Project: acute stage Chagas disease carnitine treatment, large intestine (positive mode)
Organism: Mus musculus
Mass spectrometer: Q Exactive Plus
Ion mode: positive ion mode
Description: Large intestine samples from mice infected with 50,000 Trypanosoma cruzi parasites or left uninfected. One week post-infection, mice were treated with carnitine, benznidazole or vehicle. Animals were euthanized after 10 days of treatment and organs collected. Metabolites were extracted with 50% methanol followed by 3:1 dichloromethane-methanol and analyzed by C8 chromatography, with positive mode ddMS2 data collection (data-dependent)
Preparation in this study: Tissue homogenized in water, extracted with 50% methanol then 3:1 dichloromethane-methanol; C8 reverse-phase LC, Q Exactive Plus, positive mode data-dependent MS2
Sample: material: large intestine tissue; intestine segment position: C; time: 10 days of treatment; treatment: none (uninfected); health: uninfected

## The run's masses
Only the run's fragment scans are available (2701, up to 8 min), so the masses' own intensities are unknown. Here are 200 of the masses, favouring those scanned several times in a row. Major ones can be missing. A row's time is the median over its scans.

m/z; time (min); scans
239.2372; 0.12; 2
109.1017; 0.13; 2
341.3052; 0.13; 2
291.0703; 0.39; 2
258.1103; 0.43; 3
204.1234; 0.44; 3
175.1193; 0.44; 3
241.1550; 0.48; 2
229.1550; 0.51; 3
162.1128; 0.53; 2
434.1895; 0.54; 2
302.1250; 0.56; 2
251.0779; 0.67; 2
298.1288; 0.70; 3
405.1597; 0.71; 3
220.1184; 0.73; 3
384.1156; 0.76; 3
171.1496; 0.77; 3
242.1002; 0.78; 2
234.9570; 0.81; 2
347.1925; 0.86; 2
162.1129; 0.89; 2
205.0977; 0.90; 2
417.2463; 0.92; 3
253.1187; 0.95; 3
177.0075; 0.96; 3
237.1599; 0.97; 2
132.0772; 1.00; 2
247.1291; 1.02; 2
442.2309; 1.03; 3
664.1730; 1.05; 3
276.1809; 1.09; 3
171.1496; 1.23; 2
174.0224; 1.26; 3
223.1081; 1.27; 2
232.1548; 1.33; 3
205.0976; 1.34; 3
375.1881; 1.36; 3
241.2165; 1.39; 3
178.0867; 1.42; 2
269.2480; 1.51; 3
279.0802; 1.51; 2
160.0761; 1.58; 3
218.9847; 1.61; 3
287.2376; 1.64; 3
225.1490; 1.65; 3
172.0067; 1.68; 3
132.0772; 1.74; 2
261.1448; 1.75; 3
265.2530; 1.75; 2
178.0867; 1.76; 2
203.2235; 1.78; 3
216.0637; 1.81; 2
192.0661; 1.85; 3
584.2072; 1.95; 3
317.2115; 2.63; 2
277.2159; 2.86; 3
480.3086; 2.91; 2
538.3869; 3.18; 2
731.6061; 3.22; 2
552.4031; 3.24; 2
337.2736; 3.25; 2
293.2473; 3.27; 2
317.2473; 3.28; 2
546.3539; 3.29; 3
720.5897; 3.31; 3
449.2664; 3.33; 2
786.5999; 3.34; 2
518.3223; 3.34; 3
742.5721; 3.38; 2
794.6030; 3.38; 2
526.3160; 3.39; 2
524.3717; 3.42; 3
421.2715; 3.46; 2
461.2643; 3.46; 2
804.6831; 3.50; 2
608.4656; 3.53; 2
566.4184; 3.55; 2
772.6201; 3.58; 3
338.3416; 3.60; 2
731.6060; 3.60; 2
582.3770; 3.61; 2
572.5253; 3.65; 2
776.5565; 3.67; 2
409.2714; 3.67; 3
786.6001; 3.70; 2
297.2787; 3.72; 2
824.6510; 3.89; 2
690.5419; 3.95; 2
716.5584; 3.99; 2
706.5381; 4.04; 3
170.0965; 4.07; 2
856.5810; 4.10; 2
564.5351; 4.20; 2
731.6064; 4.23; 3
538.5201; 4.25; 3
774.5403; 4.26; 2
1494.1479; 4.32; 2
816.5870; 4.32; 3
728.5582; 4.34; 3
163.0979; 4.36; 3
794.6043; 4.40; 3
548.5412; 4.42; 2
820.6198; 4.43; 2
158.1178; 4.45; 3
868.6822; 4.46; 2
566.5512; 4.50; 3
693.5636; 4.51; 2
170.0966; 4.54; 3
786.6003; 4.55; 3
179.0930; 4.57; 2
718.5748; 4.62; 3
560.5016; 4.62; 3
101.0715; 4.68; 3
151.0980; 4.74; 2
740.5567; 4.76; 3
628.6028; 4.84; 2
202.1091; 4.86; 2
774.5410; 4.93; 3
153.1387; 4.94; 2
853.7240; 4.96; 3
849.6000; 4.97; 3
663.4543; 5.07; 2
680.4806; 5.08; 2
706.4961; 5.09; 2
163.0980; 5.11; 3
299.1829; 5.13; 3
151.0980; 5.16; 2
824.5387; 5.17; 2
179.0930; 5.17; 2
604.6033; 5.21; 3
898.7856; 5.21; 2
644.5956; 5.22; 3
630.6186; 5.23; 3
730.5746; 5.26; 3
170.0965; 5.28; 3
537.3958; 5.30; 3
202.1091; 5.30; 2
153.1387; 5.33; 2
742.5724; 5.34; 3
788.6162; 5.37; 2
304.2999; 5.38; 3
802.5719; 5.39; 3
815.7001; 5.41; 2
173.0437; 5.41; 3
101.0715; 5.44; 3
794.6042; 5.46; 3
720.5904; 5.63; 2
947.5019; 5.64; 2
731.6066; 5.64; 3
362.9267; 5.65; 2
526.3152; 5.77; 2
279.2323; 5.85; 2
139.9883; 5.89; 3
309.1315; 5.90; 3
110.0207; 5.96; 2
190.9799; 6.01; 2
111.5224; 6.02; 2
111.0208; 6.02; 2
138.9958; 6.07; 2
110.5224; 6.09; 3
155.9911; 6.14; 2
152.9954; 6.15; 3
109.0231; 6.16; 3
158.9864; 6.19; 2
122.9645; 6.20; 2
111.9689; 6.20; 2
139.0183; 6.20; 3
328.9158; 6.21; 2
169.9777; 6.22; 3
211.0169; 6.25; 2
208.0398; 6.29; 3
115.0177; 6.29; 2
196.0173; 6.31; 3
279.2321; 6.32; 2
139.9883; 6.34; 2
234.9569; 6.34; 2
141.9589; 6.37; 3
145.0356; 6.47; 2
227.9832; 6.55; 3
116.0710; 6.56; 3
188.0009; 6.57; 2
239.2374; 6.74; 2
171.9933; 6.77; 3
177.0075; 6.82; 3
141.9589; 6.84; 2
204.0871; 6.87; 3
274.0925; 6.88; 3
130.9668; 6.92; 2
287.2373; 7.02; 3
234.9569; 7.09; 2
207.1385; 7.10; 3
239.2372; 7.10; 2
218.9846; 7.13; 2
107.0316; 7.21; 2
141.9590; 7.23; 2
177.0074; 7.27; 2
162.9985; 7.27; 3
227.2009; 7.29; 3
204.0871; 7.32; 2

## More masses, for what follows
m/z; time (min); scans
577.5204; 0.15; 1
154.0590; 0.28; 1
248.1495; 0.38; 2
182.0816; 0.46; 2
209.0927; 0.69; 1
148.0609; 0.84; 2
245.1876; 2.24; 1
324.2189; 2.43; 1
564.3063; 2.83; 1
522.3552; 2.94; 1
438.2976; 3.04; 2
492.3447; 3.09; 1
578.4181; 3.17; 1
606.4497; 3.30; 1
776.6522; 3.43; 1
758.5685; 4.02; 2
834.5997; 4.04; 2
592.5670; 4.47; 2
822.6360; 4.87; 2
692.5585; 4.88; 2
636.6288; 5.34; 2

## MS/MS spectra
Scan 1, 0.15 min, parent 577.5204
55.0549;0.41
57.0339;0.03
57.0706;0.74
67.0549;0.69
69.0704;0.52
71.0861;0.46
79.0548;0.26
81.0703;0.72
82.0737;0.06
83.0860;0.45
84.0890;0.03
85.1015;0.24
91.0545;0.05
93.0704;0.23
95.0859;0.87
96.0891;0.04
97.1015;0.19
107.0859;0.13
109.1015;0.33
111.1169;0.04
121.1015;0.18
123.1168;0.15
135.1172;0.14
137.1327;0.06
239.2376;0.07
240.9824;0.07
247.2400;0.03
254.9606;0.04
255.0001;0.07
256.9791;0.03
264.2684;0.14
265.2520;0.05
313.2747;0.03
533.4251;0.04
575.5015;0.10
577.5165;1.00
DG 34:1, C37H70O5, [M+H-H2O]+ (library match).
Peak formulas, by exact mass:
55.0549 C4H7+
57.0706 C4H9+
67.0549 C5H7+
69.0704 C5H9+
71.0861 C5H11+
79.0548 C6H7+
81.0703 C6H9+
83.0860 C6H11+
85.1015 C6H13+
93.0704 C7H9+
95.0859 C7H11+
97.1015 C7H13+
107.0859 C8H11+
109.1015 C8H13+
111.1169 C8H15+
121.1015 C9H13+
123.1168 C9H15+
135.1172 C10H15+
137.1327 C10H17+
239.2376 C16H31O+
265.2520 C18H33O+
577.5165 C37H69O4+ (precursor)

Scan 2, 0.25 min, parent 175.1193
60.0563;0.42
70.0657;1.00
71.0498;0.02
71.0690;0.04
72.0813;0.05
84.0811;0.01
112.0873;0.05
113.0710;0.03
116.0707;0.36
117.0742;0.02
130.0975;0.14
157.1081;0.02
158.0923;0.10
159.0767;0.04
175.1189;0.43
[M+H]+, C6H14N4O2, N=C(N)NCCCC(N)C(=O)O, Arginine [level 2].
Peak formulas, by exact mass:
70.0657 C4H8N+
71.0498 C4H7O+
72.0813 C4H10N+
112.0873 C5H10N3+ loss of CH5NO2
116.0707 C5H10NO2+ loss of CH5N3
130.0975 C5H12N3O+ loss of CH3NO
158.0923 C6H12N3O2+ loss of NH3
175.1189 C6H15N4O2+ (precursor)

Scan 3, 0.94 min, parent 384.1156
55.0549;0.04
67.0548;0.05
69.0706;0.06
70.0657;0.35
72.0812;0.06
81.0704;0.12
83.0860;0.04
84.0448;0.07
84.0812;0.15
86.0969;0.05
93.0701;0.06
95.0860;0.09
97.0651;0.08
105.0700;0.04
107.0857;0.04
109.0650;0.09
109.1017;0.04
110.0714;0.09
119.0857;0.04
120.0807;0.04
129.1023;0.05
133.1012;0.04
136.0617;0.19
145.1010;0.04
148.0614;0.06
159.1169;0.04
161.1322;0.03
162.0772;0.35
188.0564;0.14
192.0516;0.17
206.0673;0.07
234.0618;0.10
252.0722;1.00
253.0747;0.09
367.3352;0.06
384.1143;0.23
Likely S-N6-succinyladenosine, O=C(O)CC(Nc1ncnc2c1ncn2C1OC(CO)C(O)C1O)C(=O)O (C14H17N5O8, [M+H]+).
Peak formulas, by exact mass:
67.0548 C5H7+
69.0706 C5H9+
70.0657 C4H8N+
72.0812 C4H10N+
81.0704 C6H9+
83.0860 C6H11+
84.0448 C4H6NO+
84.0812 C5H10N+
86.0969 C5H12N+
93.0701 C7H9+
95.0860 C7H11+
97.0651 C6H9O+
107.0857 C8H11+
109.0650 C7H9O+
109.1017 C8H13+
110.0714 C5H8N3+
129.1023 C6H13N2O+
145.1010 C11H13+
384.1143 C14H18N5O8+ (precursor)
Chance of each structure for C14H17N5O8 [M+H]+:
S-N6-succinyladenosine, O=C(O)CC(Nc1ncnc2c1ncn2C1OC(CO)C(O)C1O)C(=O)O: 0.87
not listed: 0.13

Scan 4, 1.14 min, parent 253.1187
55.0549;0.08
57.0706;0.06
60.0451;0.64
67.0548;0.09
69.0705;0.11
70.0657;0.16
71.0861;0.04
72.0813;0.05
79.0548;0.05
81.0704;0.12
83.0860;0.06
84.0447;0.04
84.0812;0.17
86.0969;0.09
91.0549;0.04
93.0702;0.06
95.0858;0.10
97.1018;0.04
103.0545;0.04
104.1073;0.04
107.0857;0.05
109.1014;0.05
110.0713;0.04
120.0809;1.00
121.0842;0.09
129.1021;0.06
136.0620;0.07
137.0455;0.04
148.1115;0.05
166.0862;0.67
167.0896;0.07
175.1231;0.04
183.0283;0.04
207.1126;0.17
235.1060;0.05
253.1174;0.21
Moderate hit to Ser-phe, C(Cc1ccccc1)(NC(=O)C(N)CO)C(=O)O; C12H16N2O4 as [M+H]+. The formula is firmer than the structure.
Peak formulas, by exact mass:
57.0706 C4H9+
60.0451 C2H6NO+
69.0705 C5H9+
70.0657 C4H8N+
71.0861 C5H11+
72.0813 C4H10N+
81.0704 C6H9+
83.0860 C6H11+
84.0447 C4H6NO+
84.0812 C5H10N+
86.0969 C5H12N+
95.0858 C7H11+
120.0809 C8H10N+
129.1021 C6H13N2O+
166.0862 C9H12NO2+ loss of C3H5NO2
207.1126 C11H15N2O2+ loss of CH2O2
253.1174 C12H17N2O4+ (precursor)

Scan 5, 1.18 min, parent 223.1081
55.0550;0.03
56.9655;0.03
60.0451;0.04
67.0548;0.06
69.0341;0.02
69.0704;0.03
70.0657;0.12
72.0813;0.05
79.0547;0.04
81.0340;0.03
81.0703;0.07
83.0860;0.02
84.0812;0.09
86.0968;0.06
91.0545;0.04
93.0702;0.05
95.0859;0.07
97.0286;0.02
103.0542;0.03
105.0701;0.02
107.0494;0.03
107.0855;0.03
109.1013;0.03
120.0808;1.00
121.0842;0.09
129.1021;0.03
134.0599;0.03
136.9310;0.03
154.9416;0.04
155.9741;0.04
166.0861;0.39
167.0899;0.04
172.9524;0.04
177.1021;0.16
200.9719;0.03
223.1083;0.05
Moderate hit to Glycyl-L-phenylalanine, NCC(=O)NC(Cc1ccccc1)C(=O)O; C11H14N2O3 as [M+H]+. The formula is firmer than the structure.
Peak formulas, by exact mass:
55.0550 C4H7+
70.0657 C4H8N+
72.0813 C4H10N+
79.0547 C6H7+
84.0812 C5H10N+
86.0968 C5H12N+
91.0545 C7H7+
93.0702 C7H9+
103.0542 C8H7+
107.0494 C7H7O+
120.0808 C8H10N+
134.0599 C8H8NO+ loss of C3H7NO2
166.0861 C9H12NO2+ loss of C2H3NO
177.1021 C10H13N2O+ loss of CH2O2
223.1083 C11H15N2O3+ (precursor)

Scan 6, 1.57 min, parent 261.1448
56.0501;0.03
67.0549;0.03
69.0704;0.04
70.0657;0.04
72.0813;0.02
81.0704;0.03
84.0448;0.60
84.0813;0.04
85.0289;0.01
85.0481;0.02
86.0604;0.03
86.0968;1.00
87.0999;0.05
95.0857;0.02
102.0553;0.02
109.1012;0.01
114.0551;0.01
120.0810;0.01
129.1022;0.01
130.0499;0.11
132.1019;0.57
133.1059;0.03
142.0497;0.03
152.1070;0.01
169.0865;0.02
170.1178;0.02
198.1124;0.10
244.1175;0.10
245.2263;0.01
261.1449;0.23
C11H20N2O5, seen as [M+H]+. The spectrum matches gamma-Glutamylleucine, OC(=O)C(CC(C)C)N=C(O)CCC(N)C(=O)O (MSI level 2). Stereochemistry is not determined.
Peak formulas, by exact mass:
56.0501 C3H6N+
84.0448 C4H6NO+
86.0604 C4H8NO+
86.0968 C5H12N+
102.0553 C4H8NO2+
130.0499 C5H8NO3+
132.1019 C6H14NO2+
142.0497 C6H8NO3+
152.1070 C9H14NO+
169.0865 C9H13O3+ loss of C2H8N2O2
170.1178 C9H16NO2+ loss of C2H5NO3
198.1124 C10H16NO3+ loss of CH5NO2
244.1175 C11H18NO5+ loss of NH3
261.1449 C11H21N2O5+ (precursor)

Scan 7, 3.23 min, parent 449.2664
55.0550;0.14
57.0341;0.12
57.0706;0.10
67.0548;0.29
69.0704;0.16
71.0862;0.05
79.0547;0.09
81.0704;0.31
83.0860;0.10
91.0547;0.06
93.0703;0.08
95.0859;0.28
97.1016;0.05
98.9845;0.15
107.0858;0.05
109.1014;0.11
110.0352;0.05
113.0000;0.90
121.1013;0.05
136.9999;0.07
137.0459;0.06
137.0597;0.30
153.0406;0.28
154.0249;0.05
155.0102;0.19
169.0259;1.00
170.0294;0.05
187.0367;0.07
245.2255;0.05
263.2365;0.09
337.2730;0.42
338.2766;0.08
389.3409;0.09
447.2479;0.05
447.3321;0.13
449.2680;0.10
Tentatively CCCCCC=CCC=CCCCCCCCC(=O)OCC(O)COP(=O)(O)OC or a related isomer (C22H41O7P, [M+H]+).
Peak formulas, by exact mass:
55.0550 C4H7+
57.0341 C3H5O+
57.0706 C4H9+
67.0548 C5H7+
69.0704 C5H9+
71.0862 C5H11+
79.0547 C6H7+
81.0704 C6H9+
83.0860 C6H11+
91.0547 C7H7+
93.0703 C7H9+
95.0859 C7H11+
97.1016 C7H13+
98.9845 H4O4P+
107.0858 C8H11+
109.1014 C8H13+
113.0000 CH6O4P+
121.1013 C9H13+
136.9999 C3H6O4P+
137.0597 C8H9O2+
155.0102 C3H8O5P+
169.0259 C4H10O5P+
187.0367 C4H12O6P+
263.2365 C18H31O+
337.2730 C21H37O3+
449.2680 C22H42O7P+ (precursor)

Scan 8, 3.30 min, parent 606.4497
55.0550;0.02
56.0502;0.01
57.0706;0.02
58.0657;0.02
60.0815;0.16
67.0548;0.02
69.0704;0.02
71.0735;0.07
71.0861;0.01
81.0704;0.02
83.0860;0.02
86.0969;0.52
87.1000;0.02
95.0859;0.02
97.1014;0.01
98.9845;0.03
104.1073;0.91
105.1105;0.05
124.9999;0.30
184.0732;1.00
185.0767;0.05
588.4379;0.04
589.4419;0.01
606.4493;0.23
lysophosphatidylcholine; LPC 24:1; C32H64NO7P; [M+H]+.
Peak formulas, by exact mass:
60.0815 C3H10N+
86.0969 C5H12N+
104.1073 C5H14NO+
124.9999 C2H6O4P+
184.0732 C5H15NO4P+
606.4493 C32H65NO7P+ (precursor)

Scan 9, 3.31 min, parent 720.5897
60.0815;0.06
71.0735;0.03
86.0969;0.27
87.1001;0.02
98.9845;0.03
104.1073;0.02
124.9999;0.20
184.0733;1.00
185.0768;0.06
ether phosphatidylcholine; PC O-32:0; C40H82NO7P; [M+H]+.
Peak formulas, by exact mass:
60.0815 C3H10N+
86.0969 C5H12N+
124.9999 C2H6O4P+
184.0733 C5H15NO4P+

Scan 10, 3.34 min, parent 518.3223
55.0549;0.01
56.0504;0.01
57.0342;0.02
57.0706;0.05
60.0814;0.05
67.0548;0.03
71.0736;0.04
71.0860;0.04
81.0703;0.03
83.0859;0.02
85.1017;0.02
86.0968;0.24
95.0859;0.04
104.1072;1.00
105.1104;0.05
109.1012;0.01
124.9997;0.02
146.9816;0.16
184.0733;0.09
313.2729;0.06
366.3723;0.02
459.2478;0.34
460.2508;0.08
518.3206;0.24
[M+Na]+ of LPC 16:0, C24H50NO7P; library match, given at the level the spectrum supports.
Peak formulas, by exact mass:
57.0342 C3H5O+
57.0706 C4H9+
60.0814 C3H10N+
67.0548 C5H7+
71.0860 C5H11+
81.0703 C6H9+
83.0859 C6H11+
85.1017 C6H13+
86.0968 C5H12N+
95.0859 C7H11+
104.1072 C5H14NO+
109.1012 C8H13+
146.9816 C2H5NaO4P+
313.2729 C19H37O3+
459.2478 C21H41NaO7P+ loss of C3H9N
518.3206 C24H50NNaO7P+ (precursor)

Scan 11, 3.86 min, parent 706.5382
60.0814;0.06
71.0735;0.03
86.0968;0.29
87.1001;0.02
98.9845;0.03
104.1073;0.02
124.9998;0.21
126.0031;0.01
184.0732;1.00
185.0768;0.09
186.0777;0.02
Lipid: PC 30:0 (C38H76NO8P, [M+H]+). Only the total of carbons and double bonds is known.
Peak formulas, by exact mass:
60.0814 C3H10N+
86.0968 C5H12N+
124.9998 C2H6O4P+
184.0732 C5H15NO4P+

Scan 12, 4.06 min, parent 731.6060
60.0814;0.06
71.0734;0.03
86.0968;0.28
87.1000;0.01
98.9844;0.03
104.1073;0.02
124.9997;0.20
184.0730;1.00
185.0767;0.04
Fragments are those of a sphingomyelin. Mass fits SM 36:1;O2, C41H83N2O6P, as [M+H]+.
Peak formulas, by exact mass:
60.0814 C3H10N+
86.0968 C5H12N+
124.9997 C2H6O4P+
184.0730 C5H15NO4P+

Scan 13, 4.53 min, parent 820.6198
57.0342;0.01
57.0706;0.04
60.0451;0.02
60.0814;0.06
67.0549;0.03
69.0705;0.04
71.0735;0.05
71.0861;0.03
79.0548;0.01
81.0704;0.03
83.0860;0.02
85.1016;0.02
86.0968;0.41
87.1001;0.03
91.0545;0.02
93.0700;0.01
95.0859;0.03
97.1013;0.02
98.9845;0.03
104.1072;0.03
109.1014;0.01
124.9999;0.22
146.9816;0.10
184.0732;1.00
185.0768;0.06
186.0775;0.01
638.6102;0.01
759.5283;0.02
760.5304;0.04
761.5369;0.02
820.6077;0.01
Likely the lipid PC O-40:6 (C48H86NO7P, [M+H]+).
Peak formulas, by exact mass:
60.0814 C3H10N+
69.0705 C5H9+
86.0968 C5H12N+
124.9999 C2H6O4P+
184.0732 C5H15NO4P+

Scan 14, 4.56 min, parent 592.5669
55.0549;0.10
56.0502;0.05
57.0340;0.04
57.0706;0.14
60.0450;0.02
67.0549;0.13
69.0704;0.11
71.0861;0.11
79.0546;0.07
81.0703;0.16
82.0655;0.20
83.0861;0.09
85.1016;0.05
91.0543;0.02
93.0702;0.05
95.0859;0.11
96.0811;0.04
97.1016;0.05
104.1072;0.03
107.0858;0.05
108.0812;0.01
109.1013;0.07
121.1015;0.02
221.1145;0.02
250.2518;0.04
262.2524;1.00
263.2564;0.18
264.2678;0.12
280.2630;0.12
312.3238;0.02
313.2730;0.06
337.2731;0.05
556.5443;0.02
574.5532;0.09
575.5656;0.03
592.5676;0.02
Tentatively the lipid Cer 38:2;O2 (C38H73NO3, [M+H]+).
Peak formulas, by exact mass:
55.0549 C4H7+
56.0502 C3H6N+
57.0340 C3H5O+
57.0706 C4H9+
67.0549 C5H7+
69.0704 C5H9+
71.0861 C5H11+
79.0546 C6H7+
81.0703 C6H9+
82.0655 C5H8N+
83.0861 C6H11+
85.1016 C6H13+
93.0702 C7H9+
95.0859 C7H11+
96.0811 C6H10N+
97.1016 C7H13+
107.0858 C8H11+
109.1013 C8H13+
262.2524 C18H32N+
280.2630 C18H34NO+
313.2730 C19H37O3+
337.2731 C21H37O3+
592.5676 C38H74NO3+ (precursor)

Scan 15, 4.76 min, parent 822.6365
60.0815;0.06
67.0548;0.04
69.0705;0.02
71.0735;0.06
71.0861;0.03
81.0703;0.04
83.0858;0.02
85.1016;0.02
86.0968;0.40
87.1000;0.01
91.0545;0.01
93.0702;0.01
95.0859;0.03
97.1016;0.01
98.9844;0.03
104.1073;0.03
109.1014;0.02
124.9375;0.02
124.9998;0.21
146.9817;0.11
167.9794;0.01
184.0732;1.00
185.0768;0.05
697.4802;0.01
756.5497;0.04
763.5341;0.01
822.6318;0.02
Likely the lipid PC O-40:5 (C48H88NO7P, [M+H]+).
Peak formulas, by exact mass:
60.0815 C3H10N+
67.0548 C5H7+
86.0968 C5H12N+
124.9998 C2H6O4P+
184.0732 C5H15NO4P+
822.6318 C48H89NO7P+ (precursor)

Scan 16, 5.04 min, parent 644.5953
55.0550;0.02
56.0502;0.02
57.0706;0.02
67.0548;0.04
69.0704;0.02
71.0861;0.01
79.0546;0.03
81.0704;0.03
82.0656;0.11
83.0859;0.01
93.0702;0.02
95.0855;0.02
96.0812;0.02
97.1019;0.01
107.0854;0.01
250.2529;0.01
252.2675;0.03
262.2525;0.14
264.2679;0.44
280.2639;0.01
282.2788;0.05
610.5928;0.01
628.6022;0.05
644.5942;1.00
Tentatively the lipid Cer 40:1;O2 (C40H79NO3, [M+Na]+).
Peak formulas, by exact mass:
55.0550 C4H7+
56.0502 C3H6N+
57.0706 C4H9+
67.0548 C5H7+
69.0704 C5H9+
79.0546 C6H7+
81.0704 C6H9+
82.0656 C5H8N+
93.0702 C7H9+
95.0855 C7H11+
96.0812 C6H10N+
282.2788 C18H36NO+
644.5942 C40H79NNaO3+ (precursor)

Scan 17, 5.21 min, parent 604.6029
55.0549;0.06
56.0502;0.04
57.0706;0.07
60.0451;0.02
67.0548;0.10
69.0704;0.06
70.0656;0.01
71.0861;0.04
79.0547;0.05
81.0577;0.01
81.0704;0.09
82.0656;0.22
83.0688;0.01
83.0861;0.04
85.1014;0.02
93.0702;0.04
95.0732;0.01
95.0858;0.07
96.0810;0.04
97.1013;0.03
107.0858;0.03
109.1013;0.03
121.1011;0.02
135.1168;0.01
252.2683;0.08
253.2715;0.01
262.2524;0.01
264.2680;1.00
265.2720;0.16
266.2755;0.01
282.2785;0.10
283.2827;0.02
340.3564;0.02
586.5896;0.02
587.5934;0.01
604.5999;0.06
Fragments are those of a ceramide. Mass fits Cer 18:1;O2/22:0, C40H79NO3, as [M+H-H2O]+.
Peak formulas, by exact mass:
55.0549 C4H7+
56.0502 C3H6N+
57.0706 C4H9+
67.0548 C5H7+
69.0704 C5H9+
71.0861 C5H11+
79.0547 C6H7+
81.0704 C6H9+
82.0656 C5H8N+
83.0861 C6H11+
93.0702 C7H9+
95.0858 C7H11+
252.2683 C17H34N+
264.2680 C18H34N+
282.2785 C18H36NO+
604.5999 C40H78NO2+ (precursor)

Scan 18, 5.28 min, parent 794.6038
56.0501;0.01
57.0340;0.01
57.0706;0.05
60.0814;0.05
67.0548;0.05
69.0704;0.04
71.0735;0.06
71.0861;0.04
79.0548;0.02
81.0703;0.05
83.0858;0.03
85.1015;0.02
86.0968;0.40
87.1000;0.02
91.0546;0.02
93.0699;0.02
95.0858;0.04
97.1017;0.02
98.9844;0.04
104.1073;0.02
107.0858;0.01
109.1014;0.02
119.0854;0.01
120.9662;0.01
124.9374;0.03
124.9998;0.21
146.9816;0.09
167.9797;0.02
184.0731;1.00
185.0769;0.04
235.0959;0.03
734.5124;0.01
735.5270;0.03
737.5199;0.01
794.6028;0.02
Lipid PC O-38:5 (C46H84NO7P, [M+H]+); chains and positions are not fixed.
Peak formulas, by exact mass:
57.0706 C4H9+
60.0814 C3H10N+
67.0548 C5H7+
69.0704 C5H9+
81.0703 C6H9+
86.0968 C5H12N+
95.0858 C7H11+
124.9998 C2H6O4P+
184.0731 C5H15NO4P+
794.6028 C46H85NO7P+ (precursor)

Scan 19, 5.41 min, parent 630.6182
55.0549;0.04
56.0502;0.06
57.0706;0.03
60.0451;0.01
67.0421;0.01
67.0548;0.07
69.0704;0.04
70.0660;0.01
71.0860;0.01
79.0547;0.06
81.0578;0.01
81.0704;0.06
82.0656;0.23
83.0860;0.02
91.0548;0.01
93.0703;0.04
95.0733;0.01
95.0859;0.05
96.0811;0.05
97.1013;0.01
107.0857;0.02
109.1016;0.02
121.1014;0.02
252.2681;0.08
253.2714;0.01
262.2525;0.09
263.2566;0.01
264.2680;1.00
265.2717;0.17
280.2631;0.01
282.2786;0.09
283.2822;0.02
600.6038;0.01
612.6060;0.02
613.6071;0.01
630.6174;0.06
The fragments point to ceramide: Cer 18:1;O2/24:1, C42H81NO3, [M+H-H2O]+.
Peak formulas, by exact mass:
56.0502 C3H6N+
67.0548 C5H7+
69.0704 C5H9+
79.0547 C6H7+
81.0704 C6H9+
82.0656 C5H8N+
93.0703 C7H9+
95.0859 C7H11+
96.0811 C6H10N+
252.2681 C17H34N+
262.2525 C18H32N+
264.2680 C18H34N+
282.2786 C18H36NO+
630.6174 C42H80NO2+ (precursor)

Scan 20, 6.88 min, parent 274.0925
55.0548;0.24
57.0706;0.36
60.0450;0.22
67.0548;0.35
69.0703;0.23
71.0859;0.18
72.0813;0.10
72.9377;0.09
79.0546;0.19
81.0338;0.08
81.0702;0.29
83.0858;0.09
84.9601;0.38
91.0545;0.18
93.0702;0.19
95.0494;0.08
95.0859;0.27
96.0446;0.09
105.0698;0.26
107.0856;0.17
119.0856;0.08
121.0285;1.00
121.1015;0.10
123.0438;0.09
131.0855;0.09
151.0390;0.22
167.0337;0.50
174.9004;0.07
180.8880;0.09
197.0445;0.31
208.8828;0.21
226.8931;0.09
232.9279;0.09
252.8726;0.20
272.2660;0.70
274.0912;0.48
Tentatively 5-N-Acetyl-2-deoxy-2,3-didehydro-neuraminic acid, CC(=O)NC1C(O)C=C(C(=O)O)OC1C(O)C(O)CO or a related isomer (C11H17NO8, [M+H-H2O]+).
Peak formulas, by exact mass:
55.0548 C4H7+
57.0706 C4H9+
60.0450 C2H6NO+
67.0548 C5H7+
69.0703 C5H9+
71.0859 C5H11+
72.0813 C4H10N+
79.0546 C6H7+
81.0338 C5H5O+
81.0702 C6H9+
83.0858 C6H11+
91.0545 C7H7+
93.0702 C7H9+
95.0494 C6H7O+
95.0859 C7H11+
96.0446 C5H6NO+
105.0698 C8H9+
107.0856 C8H11+
119.0856 C9H11+
121.0285 C7H5O2+
121.1015 C9H13+
123.0438 C7H7O2+
131.0855 C10H11+
151.0390 C8H7O3+
167.0337 C8H7O4+
197.0445 C9H9O5+ loss of C2H7NO2
274.0912 C11H16NO7+ (precursor)
Chance of each structure for C11H17NO8 [M+H-H2O]+:
5-N-Acetyl-2-deoxy-2,3-didehydro-neuraminic acid, CC(=O)NC1C(O)C=C(C(=O)O)OC1C(O)C(O)CO: 0.48
CC(=O)NC1C2CC(O)(OC1C(O)C(O)CO)C(=O)O2: 0.06
not listed: 0.46

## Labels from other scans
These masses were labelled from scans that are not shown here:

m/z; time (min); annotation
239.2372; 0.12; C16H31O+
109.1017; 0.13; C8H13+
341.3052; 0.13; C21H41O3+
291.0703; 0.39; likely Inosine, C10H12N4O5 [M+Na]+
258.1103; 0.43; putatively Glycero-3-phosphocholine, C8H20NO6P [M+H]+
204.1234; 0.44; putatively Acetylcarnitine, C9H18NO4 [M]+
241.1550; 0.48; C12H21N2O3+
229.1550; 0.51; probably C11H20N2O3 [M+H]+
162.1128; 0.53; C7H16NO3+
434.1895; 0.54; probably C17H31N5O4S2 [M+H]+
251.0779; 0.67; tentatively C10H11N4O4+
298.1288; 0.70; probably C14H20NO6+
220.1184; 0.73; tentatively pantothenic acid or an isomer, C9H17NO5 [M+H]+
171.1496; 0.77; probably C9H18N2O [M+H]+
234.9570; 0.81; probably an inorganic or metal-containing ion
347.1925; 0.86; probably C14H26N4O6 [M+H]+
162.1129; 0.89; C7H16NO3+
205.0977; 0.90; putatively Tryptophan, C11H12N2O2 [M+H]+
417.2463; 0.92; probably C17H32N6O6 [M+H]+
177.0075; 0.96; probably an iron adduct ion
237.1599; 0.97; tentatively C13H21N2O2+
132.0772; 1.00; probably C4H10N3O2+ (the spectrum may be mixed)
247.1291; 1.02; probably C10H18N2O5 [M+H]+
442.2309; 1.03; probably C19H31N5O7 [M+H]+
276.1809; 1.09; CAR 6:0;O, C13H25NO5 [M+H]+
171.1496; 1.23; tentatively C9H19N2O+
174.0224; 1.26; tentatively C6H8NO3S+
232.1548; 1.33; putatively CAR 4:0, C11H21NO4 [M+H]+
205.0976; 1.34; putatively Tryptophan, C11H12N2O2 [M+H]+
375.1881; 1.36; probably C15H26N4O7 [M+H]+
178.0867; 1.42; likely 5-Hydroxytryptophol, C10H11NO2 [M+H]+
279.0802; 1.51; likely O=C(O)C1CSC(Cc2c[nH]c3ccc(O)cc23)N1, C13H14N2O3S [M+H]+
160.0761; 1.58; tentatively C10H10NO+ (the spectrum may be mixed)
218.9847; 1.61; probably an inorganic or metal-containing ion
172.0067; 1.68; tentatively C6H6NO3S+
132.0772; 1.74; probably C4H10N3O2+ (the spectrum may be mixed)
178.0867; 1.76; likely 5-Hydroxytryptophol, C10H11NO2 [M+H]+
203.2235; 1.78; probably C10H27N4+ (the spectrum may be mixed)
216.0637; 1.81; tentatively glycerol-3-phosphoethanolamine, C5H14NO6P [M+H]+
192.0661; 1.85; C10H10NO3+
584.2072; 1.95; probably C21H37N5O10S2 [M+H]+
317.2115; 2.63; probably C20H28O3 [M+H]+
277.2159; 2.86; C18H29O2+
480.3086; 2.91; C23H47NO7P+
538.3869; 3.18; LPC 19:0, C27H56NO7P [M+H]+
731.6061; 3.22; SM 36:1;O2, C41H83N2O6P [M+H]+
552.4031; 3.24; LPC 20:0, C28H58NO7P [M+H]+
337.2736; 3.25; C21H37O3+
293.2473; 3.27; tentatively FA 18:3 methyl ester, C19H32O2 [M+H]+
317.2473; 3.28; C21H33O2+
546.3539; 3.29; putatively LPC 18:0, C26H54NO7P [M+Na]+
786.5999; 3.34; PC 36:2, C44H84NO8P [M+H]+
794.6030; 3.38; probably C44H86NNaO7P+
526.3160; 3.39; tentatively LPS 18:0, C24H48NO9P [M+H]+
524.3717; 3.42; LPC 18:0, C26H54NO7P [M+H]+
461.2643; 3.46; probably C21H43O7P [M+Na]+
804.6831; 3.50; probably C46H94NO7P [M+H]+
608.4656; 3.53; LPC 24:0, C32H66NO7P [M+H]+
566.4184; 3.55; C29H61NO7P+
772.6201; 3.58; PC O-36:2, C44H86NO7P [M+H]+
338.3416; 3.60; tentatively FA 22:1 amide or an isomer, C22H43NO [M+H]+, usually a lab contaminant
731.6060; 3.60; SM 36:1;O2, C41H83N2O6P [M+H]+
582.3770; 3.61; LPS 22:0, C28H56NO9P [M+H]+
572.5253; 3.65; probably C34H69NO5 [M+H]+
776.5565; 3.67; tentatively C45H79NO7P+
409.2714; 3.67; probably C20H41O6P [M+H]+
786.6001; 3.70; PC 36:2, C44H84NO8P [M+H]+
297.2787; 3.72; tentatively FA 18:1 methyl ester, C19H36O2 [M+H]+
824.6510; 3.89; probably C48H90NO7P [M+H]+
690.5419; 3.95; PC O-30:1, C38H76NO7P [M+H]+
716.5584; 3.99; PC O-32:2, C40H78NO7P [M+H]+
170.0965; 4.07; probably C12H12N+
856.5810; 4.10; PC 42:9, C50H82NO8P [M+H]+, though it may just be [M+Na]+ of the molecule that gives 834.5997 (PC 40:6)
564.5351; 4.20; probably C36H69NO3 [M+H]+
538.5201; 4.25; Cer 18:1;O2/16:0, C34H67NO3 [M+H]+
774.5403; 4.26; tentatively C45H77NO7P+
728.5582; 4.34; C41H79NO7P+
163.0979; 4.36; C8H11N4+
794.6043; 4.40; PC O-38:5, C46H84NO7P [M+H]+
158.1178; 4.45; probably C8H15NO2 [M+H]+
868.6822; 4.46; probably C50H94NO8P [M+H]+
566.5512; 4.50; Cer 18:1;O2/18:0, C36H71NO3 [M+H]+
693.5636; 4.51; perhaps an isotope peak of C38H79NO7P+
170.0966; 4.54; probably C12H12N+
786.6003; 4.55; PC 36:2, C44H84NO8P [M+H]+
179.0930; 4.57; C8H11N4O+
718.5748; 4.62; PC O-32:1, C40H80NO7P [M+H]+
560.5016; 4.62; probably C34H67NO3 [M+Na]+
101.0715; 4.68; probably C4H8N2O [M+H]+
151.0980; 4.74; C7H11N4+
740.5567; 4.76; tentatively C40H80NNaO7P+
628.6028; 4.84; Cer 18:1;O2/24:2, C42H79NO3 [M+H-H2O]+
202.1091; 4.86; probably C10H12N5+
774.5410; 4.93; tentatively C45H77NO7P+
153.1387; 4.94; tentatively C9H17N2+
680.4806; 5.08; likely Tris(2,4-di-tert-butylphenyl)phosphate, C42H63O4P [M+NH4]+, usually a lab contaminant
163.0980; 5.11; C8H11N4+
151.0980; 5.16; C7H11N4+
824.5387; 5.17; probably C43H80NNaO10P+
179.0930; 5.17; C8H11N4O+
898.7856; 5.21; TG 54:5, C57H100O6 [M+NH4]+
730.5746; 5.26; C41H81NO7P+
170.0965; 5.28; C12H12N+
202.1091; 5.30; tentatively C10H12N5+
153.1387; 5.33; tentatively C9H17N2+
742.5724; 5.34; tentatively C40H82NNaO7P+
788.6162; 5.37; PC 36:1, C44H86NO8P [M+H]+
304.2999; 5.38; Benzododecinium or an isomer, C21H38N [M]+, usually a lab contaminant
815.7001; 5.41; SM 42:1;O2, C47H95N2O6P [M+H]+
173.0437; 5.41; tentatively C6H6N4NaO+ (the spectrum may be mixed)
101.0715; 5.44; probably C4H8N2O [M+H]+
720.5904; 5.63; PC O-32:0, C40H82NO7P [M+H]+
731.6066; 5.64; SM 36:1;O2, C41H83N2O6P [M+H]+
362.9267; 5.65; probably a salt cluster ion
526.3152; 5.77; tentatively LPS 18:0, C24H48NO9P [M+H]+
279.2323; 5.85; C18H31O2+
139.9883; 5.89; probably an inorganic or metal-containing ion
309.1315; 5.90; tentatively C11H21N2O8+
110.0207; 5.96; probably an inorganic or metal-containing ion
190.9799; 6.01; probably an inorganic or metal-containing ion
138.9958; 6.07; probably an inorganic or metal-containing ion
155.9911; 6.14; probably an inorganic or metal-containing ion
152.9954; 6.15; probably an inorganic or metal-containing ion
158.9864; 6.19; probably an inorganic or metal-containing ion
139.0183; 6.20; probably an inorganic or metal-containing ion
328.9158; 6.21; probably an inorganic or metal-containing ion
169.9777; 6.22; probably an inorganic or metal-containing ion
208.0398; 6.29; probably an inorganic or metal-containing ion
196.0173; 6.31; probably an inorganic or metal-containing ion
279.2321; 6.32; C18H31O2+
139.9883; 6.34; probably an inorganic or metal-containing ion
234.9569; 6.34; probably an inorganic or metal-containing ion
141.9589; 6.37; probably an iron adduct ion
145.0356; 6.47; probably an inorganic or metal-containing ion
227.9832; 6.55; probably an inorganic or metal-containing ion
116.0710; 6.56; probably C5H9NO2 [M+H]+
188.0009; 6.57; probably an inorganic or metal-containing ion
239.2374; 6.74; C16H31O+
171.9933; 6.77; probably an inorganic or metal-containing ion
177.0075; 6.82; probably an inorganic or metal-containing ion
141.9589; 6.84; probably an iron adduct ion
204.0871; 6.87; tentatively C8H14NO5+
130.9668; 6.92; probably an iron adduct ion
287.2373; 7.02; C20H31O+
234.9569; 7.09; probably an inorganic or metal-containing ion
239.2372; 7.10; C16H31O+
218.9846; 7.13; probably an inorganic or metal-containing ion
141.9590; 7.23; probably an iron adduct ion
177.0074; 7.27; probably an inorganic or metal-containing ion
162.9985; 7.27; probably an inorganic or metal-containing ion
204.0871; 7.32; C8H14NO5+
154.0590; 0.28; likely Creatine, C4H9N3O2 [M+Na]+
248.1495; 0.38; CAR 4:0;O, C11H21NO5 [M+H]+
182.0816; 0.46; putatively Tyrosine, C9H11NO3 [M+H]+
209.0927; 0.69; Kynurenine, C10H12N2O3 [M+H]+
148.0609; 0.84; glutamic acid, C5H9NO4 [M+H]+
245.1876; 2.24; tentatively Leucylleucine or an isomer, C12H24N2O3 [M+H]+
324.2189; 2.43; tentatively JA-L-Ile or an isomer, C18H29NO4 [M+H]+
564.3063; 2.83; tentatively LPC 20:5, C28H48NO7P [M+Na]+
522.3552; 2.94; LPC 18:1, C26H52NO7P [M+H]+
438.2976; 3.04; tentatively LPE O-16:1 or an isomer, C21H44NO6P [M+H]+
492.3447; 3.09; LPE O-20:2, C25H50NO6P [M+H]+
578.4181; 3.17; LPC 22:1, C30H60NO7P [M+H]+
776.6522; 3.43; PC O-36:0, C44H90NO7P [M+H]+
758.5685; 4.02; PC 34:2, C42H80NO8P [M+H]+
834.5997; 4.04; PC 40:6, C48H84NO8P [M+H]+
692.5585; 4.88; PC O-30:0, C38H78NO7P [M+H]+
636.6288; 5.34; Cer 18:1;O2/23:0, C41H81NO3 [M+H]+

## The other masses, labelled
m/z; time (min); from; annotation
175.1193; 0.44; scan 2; putatively Arginine, C6H14N4O2 [M+H]+
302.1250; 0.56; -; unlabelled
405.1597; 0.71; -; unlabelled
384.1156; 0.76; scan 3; likely S-N6-succinyladenosine, C14H17N5O8 [M+H]+
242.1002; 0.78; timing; probably [M+Na]+ of the molecule that gives 220.1184 (tentatively pantothenic acid or an isomer)
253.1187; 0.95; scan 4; tentatively Ser-phe or an isomer, C12H16N2O4 [M+H]+
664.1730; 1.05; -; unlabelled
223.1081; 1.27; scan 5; tentatively Glycyl-L-phenylalanine or an isomer, C11H14N2O3 [M+H]+
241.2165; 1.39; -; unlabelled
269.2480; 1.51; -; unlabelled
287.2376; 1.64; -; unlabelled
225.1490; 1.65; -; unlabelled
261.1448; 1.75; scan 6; putatively gamma-Glutamylleucine or an isomer, C11H20N2O5 [M+H]+
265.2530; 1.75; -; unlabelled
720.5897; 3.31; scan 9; PC O-32:0, C40H82NO7P [M+H]+
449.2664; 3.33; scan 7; tentatively CCCCCC=CCC=CCCCCCCCC(=O)OCC(O)COP(=O)(O)OC or an isomer, C22H41O7P [M+H]+
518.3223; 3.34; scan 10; putatively LPC 16:0, C24H50NO7P [M+Na]+
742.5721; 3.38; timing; probably [M+Na]+ of the molecule that gives 720.5897 (PC O-32:0)
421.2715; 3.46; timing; probably [M+H-H2O]+ of the molecule that gives 461.2643 (C21H43O7P)
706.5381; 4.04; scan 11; PC 30:0, C38H76NO8P [M+H]+
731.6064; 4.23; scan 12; SM 36:1;O2, C41H83N2O6P [M+H]+
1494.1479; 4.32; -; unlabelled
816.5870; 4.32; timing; probably [M+Na]+ of the molecule that gives 794.6043 (PC O-38:5)
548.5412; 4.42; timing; probably [M+H-H2O]+ of the molecule that gives 566.5512 (Cer 18:1;O2/18:0)
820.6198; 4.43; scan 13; likely PC O-40:6, C48H86NO7P [M+H]+
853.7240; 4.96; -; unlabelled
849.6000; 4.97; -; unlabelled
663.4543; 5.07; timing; probably [M+H]+ of the molecule that gives 680.4806 (likely Tris(2,4-di-tert-butylphenyl)phosphate), usually a lab contaminant
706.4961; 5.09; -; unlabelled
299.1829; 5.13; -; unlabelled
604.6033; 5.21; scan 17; Cer 18:1;O2/22:0, C40H79NO3 [M+H-H2O]+
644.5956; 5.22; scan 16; tentatively Cer 40:1;O2, C40H79NO3 [M+Na]+
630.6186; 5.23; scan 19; Cer 18:1;O2/24:1, C42H81NO3 [M+H-H2O]+
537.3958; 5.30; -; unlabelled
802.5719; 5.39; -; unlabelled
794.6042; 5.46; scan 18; PC O-38:5, C46H84NO7P [M+H]+
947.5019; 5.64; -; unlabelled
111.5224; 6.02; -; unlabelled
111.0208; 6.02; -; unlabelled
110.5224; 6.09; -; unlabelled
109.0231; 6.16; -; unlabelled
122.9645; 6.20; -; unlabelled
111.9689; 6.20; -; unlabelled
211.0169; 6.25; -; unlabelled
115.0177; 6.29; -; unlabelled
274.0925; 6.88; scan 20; tentatively 5-N-Acetyl-2-deoxy-2,3-didehydro-neuraminic acid or an isomer, C11H17NO8 [M+H-H2O]+
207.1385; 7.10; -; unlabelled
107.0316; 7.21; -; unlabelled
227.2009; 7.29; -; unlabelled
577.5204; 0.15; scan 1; putatively DG 34:1, C37H70O5 [M+H-H2O]+
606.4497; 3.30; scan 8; LPC 24:1, C32H64NO7P [M+H]+
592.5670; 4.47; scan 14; tentatively Cer 38:2;O2, C38H73NO3 [M+H]+
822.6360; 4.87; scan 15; likely PC O-40:5, C48H88NO7P [M+H]+

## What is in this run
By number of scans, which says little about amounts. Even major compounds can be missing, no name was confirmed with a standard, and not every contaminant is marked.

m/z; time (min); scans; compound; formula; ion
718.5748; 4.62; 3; PC O-32:1; C40H80NO7P; [M+H]+
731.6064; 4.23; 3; SM 36:1;O2; C41H83N2O6P; [M+H]+
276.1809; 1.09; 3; CAR 6:0;O; C13H25NO5; [M+H]+
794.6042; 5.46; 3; PC O-38:5; C46H84NO7P; [M+H]+
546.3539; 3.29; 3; putatively LPC 18:0; C26H54NO7P; [M+Na]+
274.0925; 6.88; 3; tentatively 5-N-Acetyl-2-deoxy-2,3-didehydro-neuraminic acid or an isomer; C11H17NO8; [M+H-H2O]+
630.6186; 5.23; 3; Cer 18:1;O2/24:1; C42H81NO3; [M+H-H2O]+
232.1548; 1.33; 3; putatively CAR 4:0; C11H21NO4; [M+H]+
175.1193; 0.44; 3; putatively Arginine; C6H14N4O2; [M+H]+
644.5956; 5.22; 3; tentatively Cer 40:1;O2; C40H79NO3; [M+Na]+
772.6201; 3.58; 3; PC O-36:2; C44H86NO7P; [M+H]+
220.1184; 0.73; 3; tentatively pantothenic acid or an isomer; C9H17NO5; [M+H]+
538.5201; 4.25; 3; Cer 18:1;O2/16:0; C34H67NO3; [M+H]+
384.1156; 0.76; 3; likely S-N6-succinyladenosine; C14H17N5O8; [M+H]+
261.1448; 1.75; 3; putatively gamma-Glutamylleucine or an isomer; C11H20N2O5; [M+H]+
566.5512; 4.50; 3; Cer 18:1;O2/18:0; C36H71NO3; [M+H]+
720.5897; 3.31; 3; PC O-32:0; C40H82NO7P; [M+H]+
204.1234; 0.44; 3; putatively Acetylcarnitine; C9H18NO4; [M]+
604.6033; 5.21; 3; Cer 18:1;O2/22:0; C40H79NO3; [M+H-H2O]+
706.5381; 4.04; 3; PC 30:0; C38H76NO8P; [M+H]+
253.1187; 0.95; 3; tentatively Ser-phe or an isomer; C12H16N2O4; [M+H]+
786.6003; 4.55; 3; PC 36:2; C44H84NO8P; [M+H]+
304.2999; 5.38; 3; Benzododecinium or an isomer, usually a lab contaminant; C21H38N; [M]+
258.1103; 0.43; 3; putatively Glycero-3-phosphocholine; C8H20NO6P; [M+H]+
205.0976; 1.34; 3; putatively Tryptophan; C11H12N2O2; [M+H]+
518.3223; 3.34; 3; putatively LPC 16:0; C24H50NO7P; [M+Na]+
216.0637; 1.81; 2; tentatively glycerol-3-phosphoethanolamine; C5H14NO6P; [M+H]+
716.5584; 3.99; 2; PC O-32:2; C40H78NO7P; [M+H]+
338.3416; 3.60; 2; tentatively FA 22:1 amide or an isomer, usually a lab contaminant; C22H43NO; [M+H]+
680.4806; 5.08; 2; likely Tris(2,4-di-tert-butylphenyl)phosphate, usually a lab contaminant; C42H63O4P; [M+NH4]+
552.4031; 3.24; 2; LPC 20:0; C28H58NO7P; [M+H]+
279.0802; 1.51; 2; likely O=C(O)C1CSC(Cc2c[nH]c3ccc(O)cc23)N1; C13H14N2O3S; [M+H]+
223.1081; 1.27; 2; tentatively Glycyl-L-phenylalanine or an isomer; C11H14N2O3; [M+H]+
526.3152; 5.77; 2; tentatively LPS 18:0; C24H48NO9P; [M+H]+
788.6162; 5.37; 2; PC 36:1; C44H86NO8P; [M+H]+
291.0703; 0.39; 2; likely Inosine; C10H12N4O5; [M+Na]+
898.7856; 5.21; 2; TG 54:5; C57H100O6; [M+NH4]+
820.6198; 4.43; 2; likely PC O-40:6; C48H86NO7P; [M+H]+
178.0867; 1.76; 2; likely 5-Hydroxytryptophol; C10H11NO2; [M+H]+
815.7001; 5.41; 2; SM 42:1;O2; C47H95N2O6P; [M+H]+
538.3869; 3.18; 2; LPC 19:0; C27H56NO7P; [M+H]+
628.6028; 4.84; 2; Cer 18:1;O2/24:2; C42H79NO3; [M+H-H2O]+
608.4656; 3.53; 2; LPC 24:0; C32H66NO7P; [M+H]+
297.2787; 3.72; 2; tentatively FA 18:1 methyl ester; C19H36O2; [M+H]+
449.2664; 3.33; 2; tentatively CCCCCC=CCC=CCCCCCCCC(=O)OCC(O)COP(=O)(O)OC or an isomer; C22H41O7P; [M+H]+
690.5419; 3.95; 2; PC O-30:1; C38H76NO7P; [M+H]+
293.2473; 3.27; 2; tentatively FA 18:3 methyl ester; C19H32O2; [M+H]+
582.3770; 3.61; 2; LPS 22:0; C28H56NO9P; [M+H]+
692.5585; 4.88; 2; PC O-30:0; C38H78NO7P; [M+H]+
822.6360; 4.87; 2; likely PC O-40:5; C48H88NO7P; [M+H]+
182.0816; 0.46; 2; putatively Tyrosine; C9H11NO3; [M+H]+
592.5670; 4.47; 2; tentatively Cer 38:2;O2; C38H73NO3; [M+H]+
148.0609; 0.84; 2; glutamic acid; C5H9NO4; [M+H]+
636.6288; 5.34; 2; Cer 18:1;O2/23:0; C41H81NO3; [M+H]+
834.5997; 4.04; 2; PC 40:6; C48H84NO8P; [M+H]+
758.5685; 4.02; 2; PC 34:2; C42H80NO8P; [M+H]+
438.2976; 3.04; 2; tentatively LPE O-16:1 or an isomer; C21H44NO6P; [M+H]+
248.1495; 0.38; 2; CAR 4:0;O; C11H21NO5; [M+H]+
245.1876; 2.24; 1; tentatively Leucylleucine or an isomer; C12H24N2O3; [M+H]+
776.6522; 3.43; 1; PC O-36:0; C44H90NO7P; [M+H]+
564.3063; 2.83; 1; tentatively LPC 20:5; C28H48NO7P; [M+Na]+
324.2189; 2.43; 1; tentatively JA-L-Ile or an isomer; C18H29NO4; [M+H]+
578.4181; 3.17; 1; LPC 22:1; C30H60NO7P; [M+H]+
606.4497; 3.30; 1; LPC 24:1; C32H64NO7P; [M+H]+
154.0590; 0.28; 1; likely Creatine; C4H9N3O2; [M+Na]+
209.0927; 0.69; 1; Kynurenine; C10H12N2O3; [M+H]+
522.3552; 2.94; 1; LPC 18:1; C26H52NO7P; [M+H]+
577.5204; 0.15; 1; putatively DG 34:1; C37H70O5; [M+H-H2O]+
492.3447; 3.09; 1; LPE O-20:2; C25H50NO6P; [M+H]+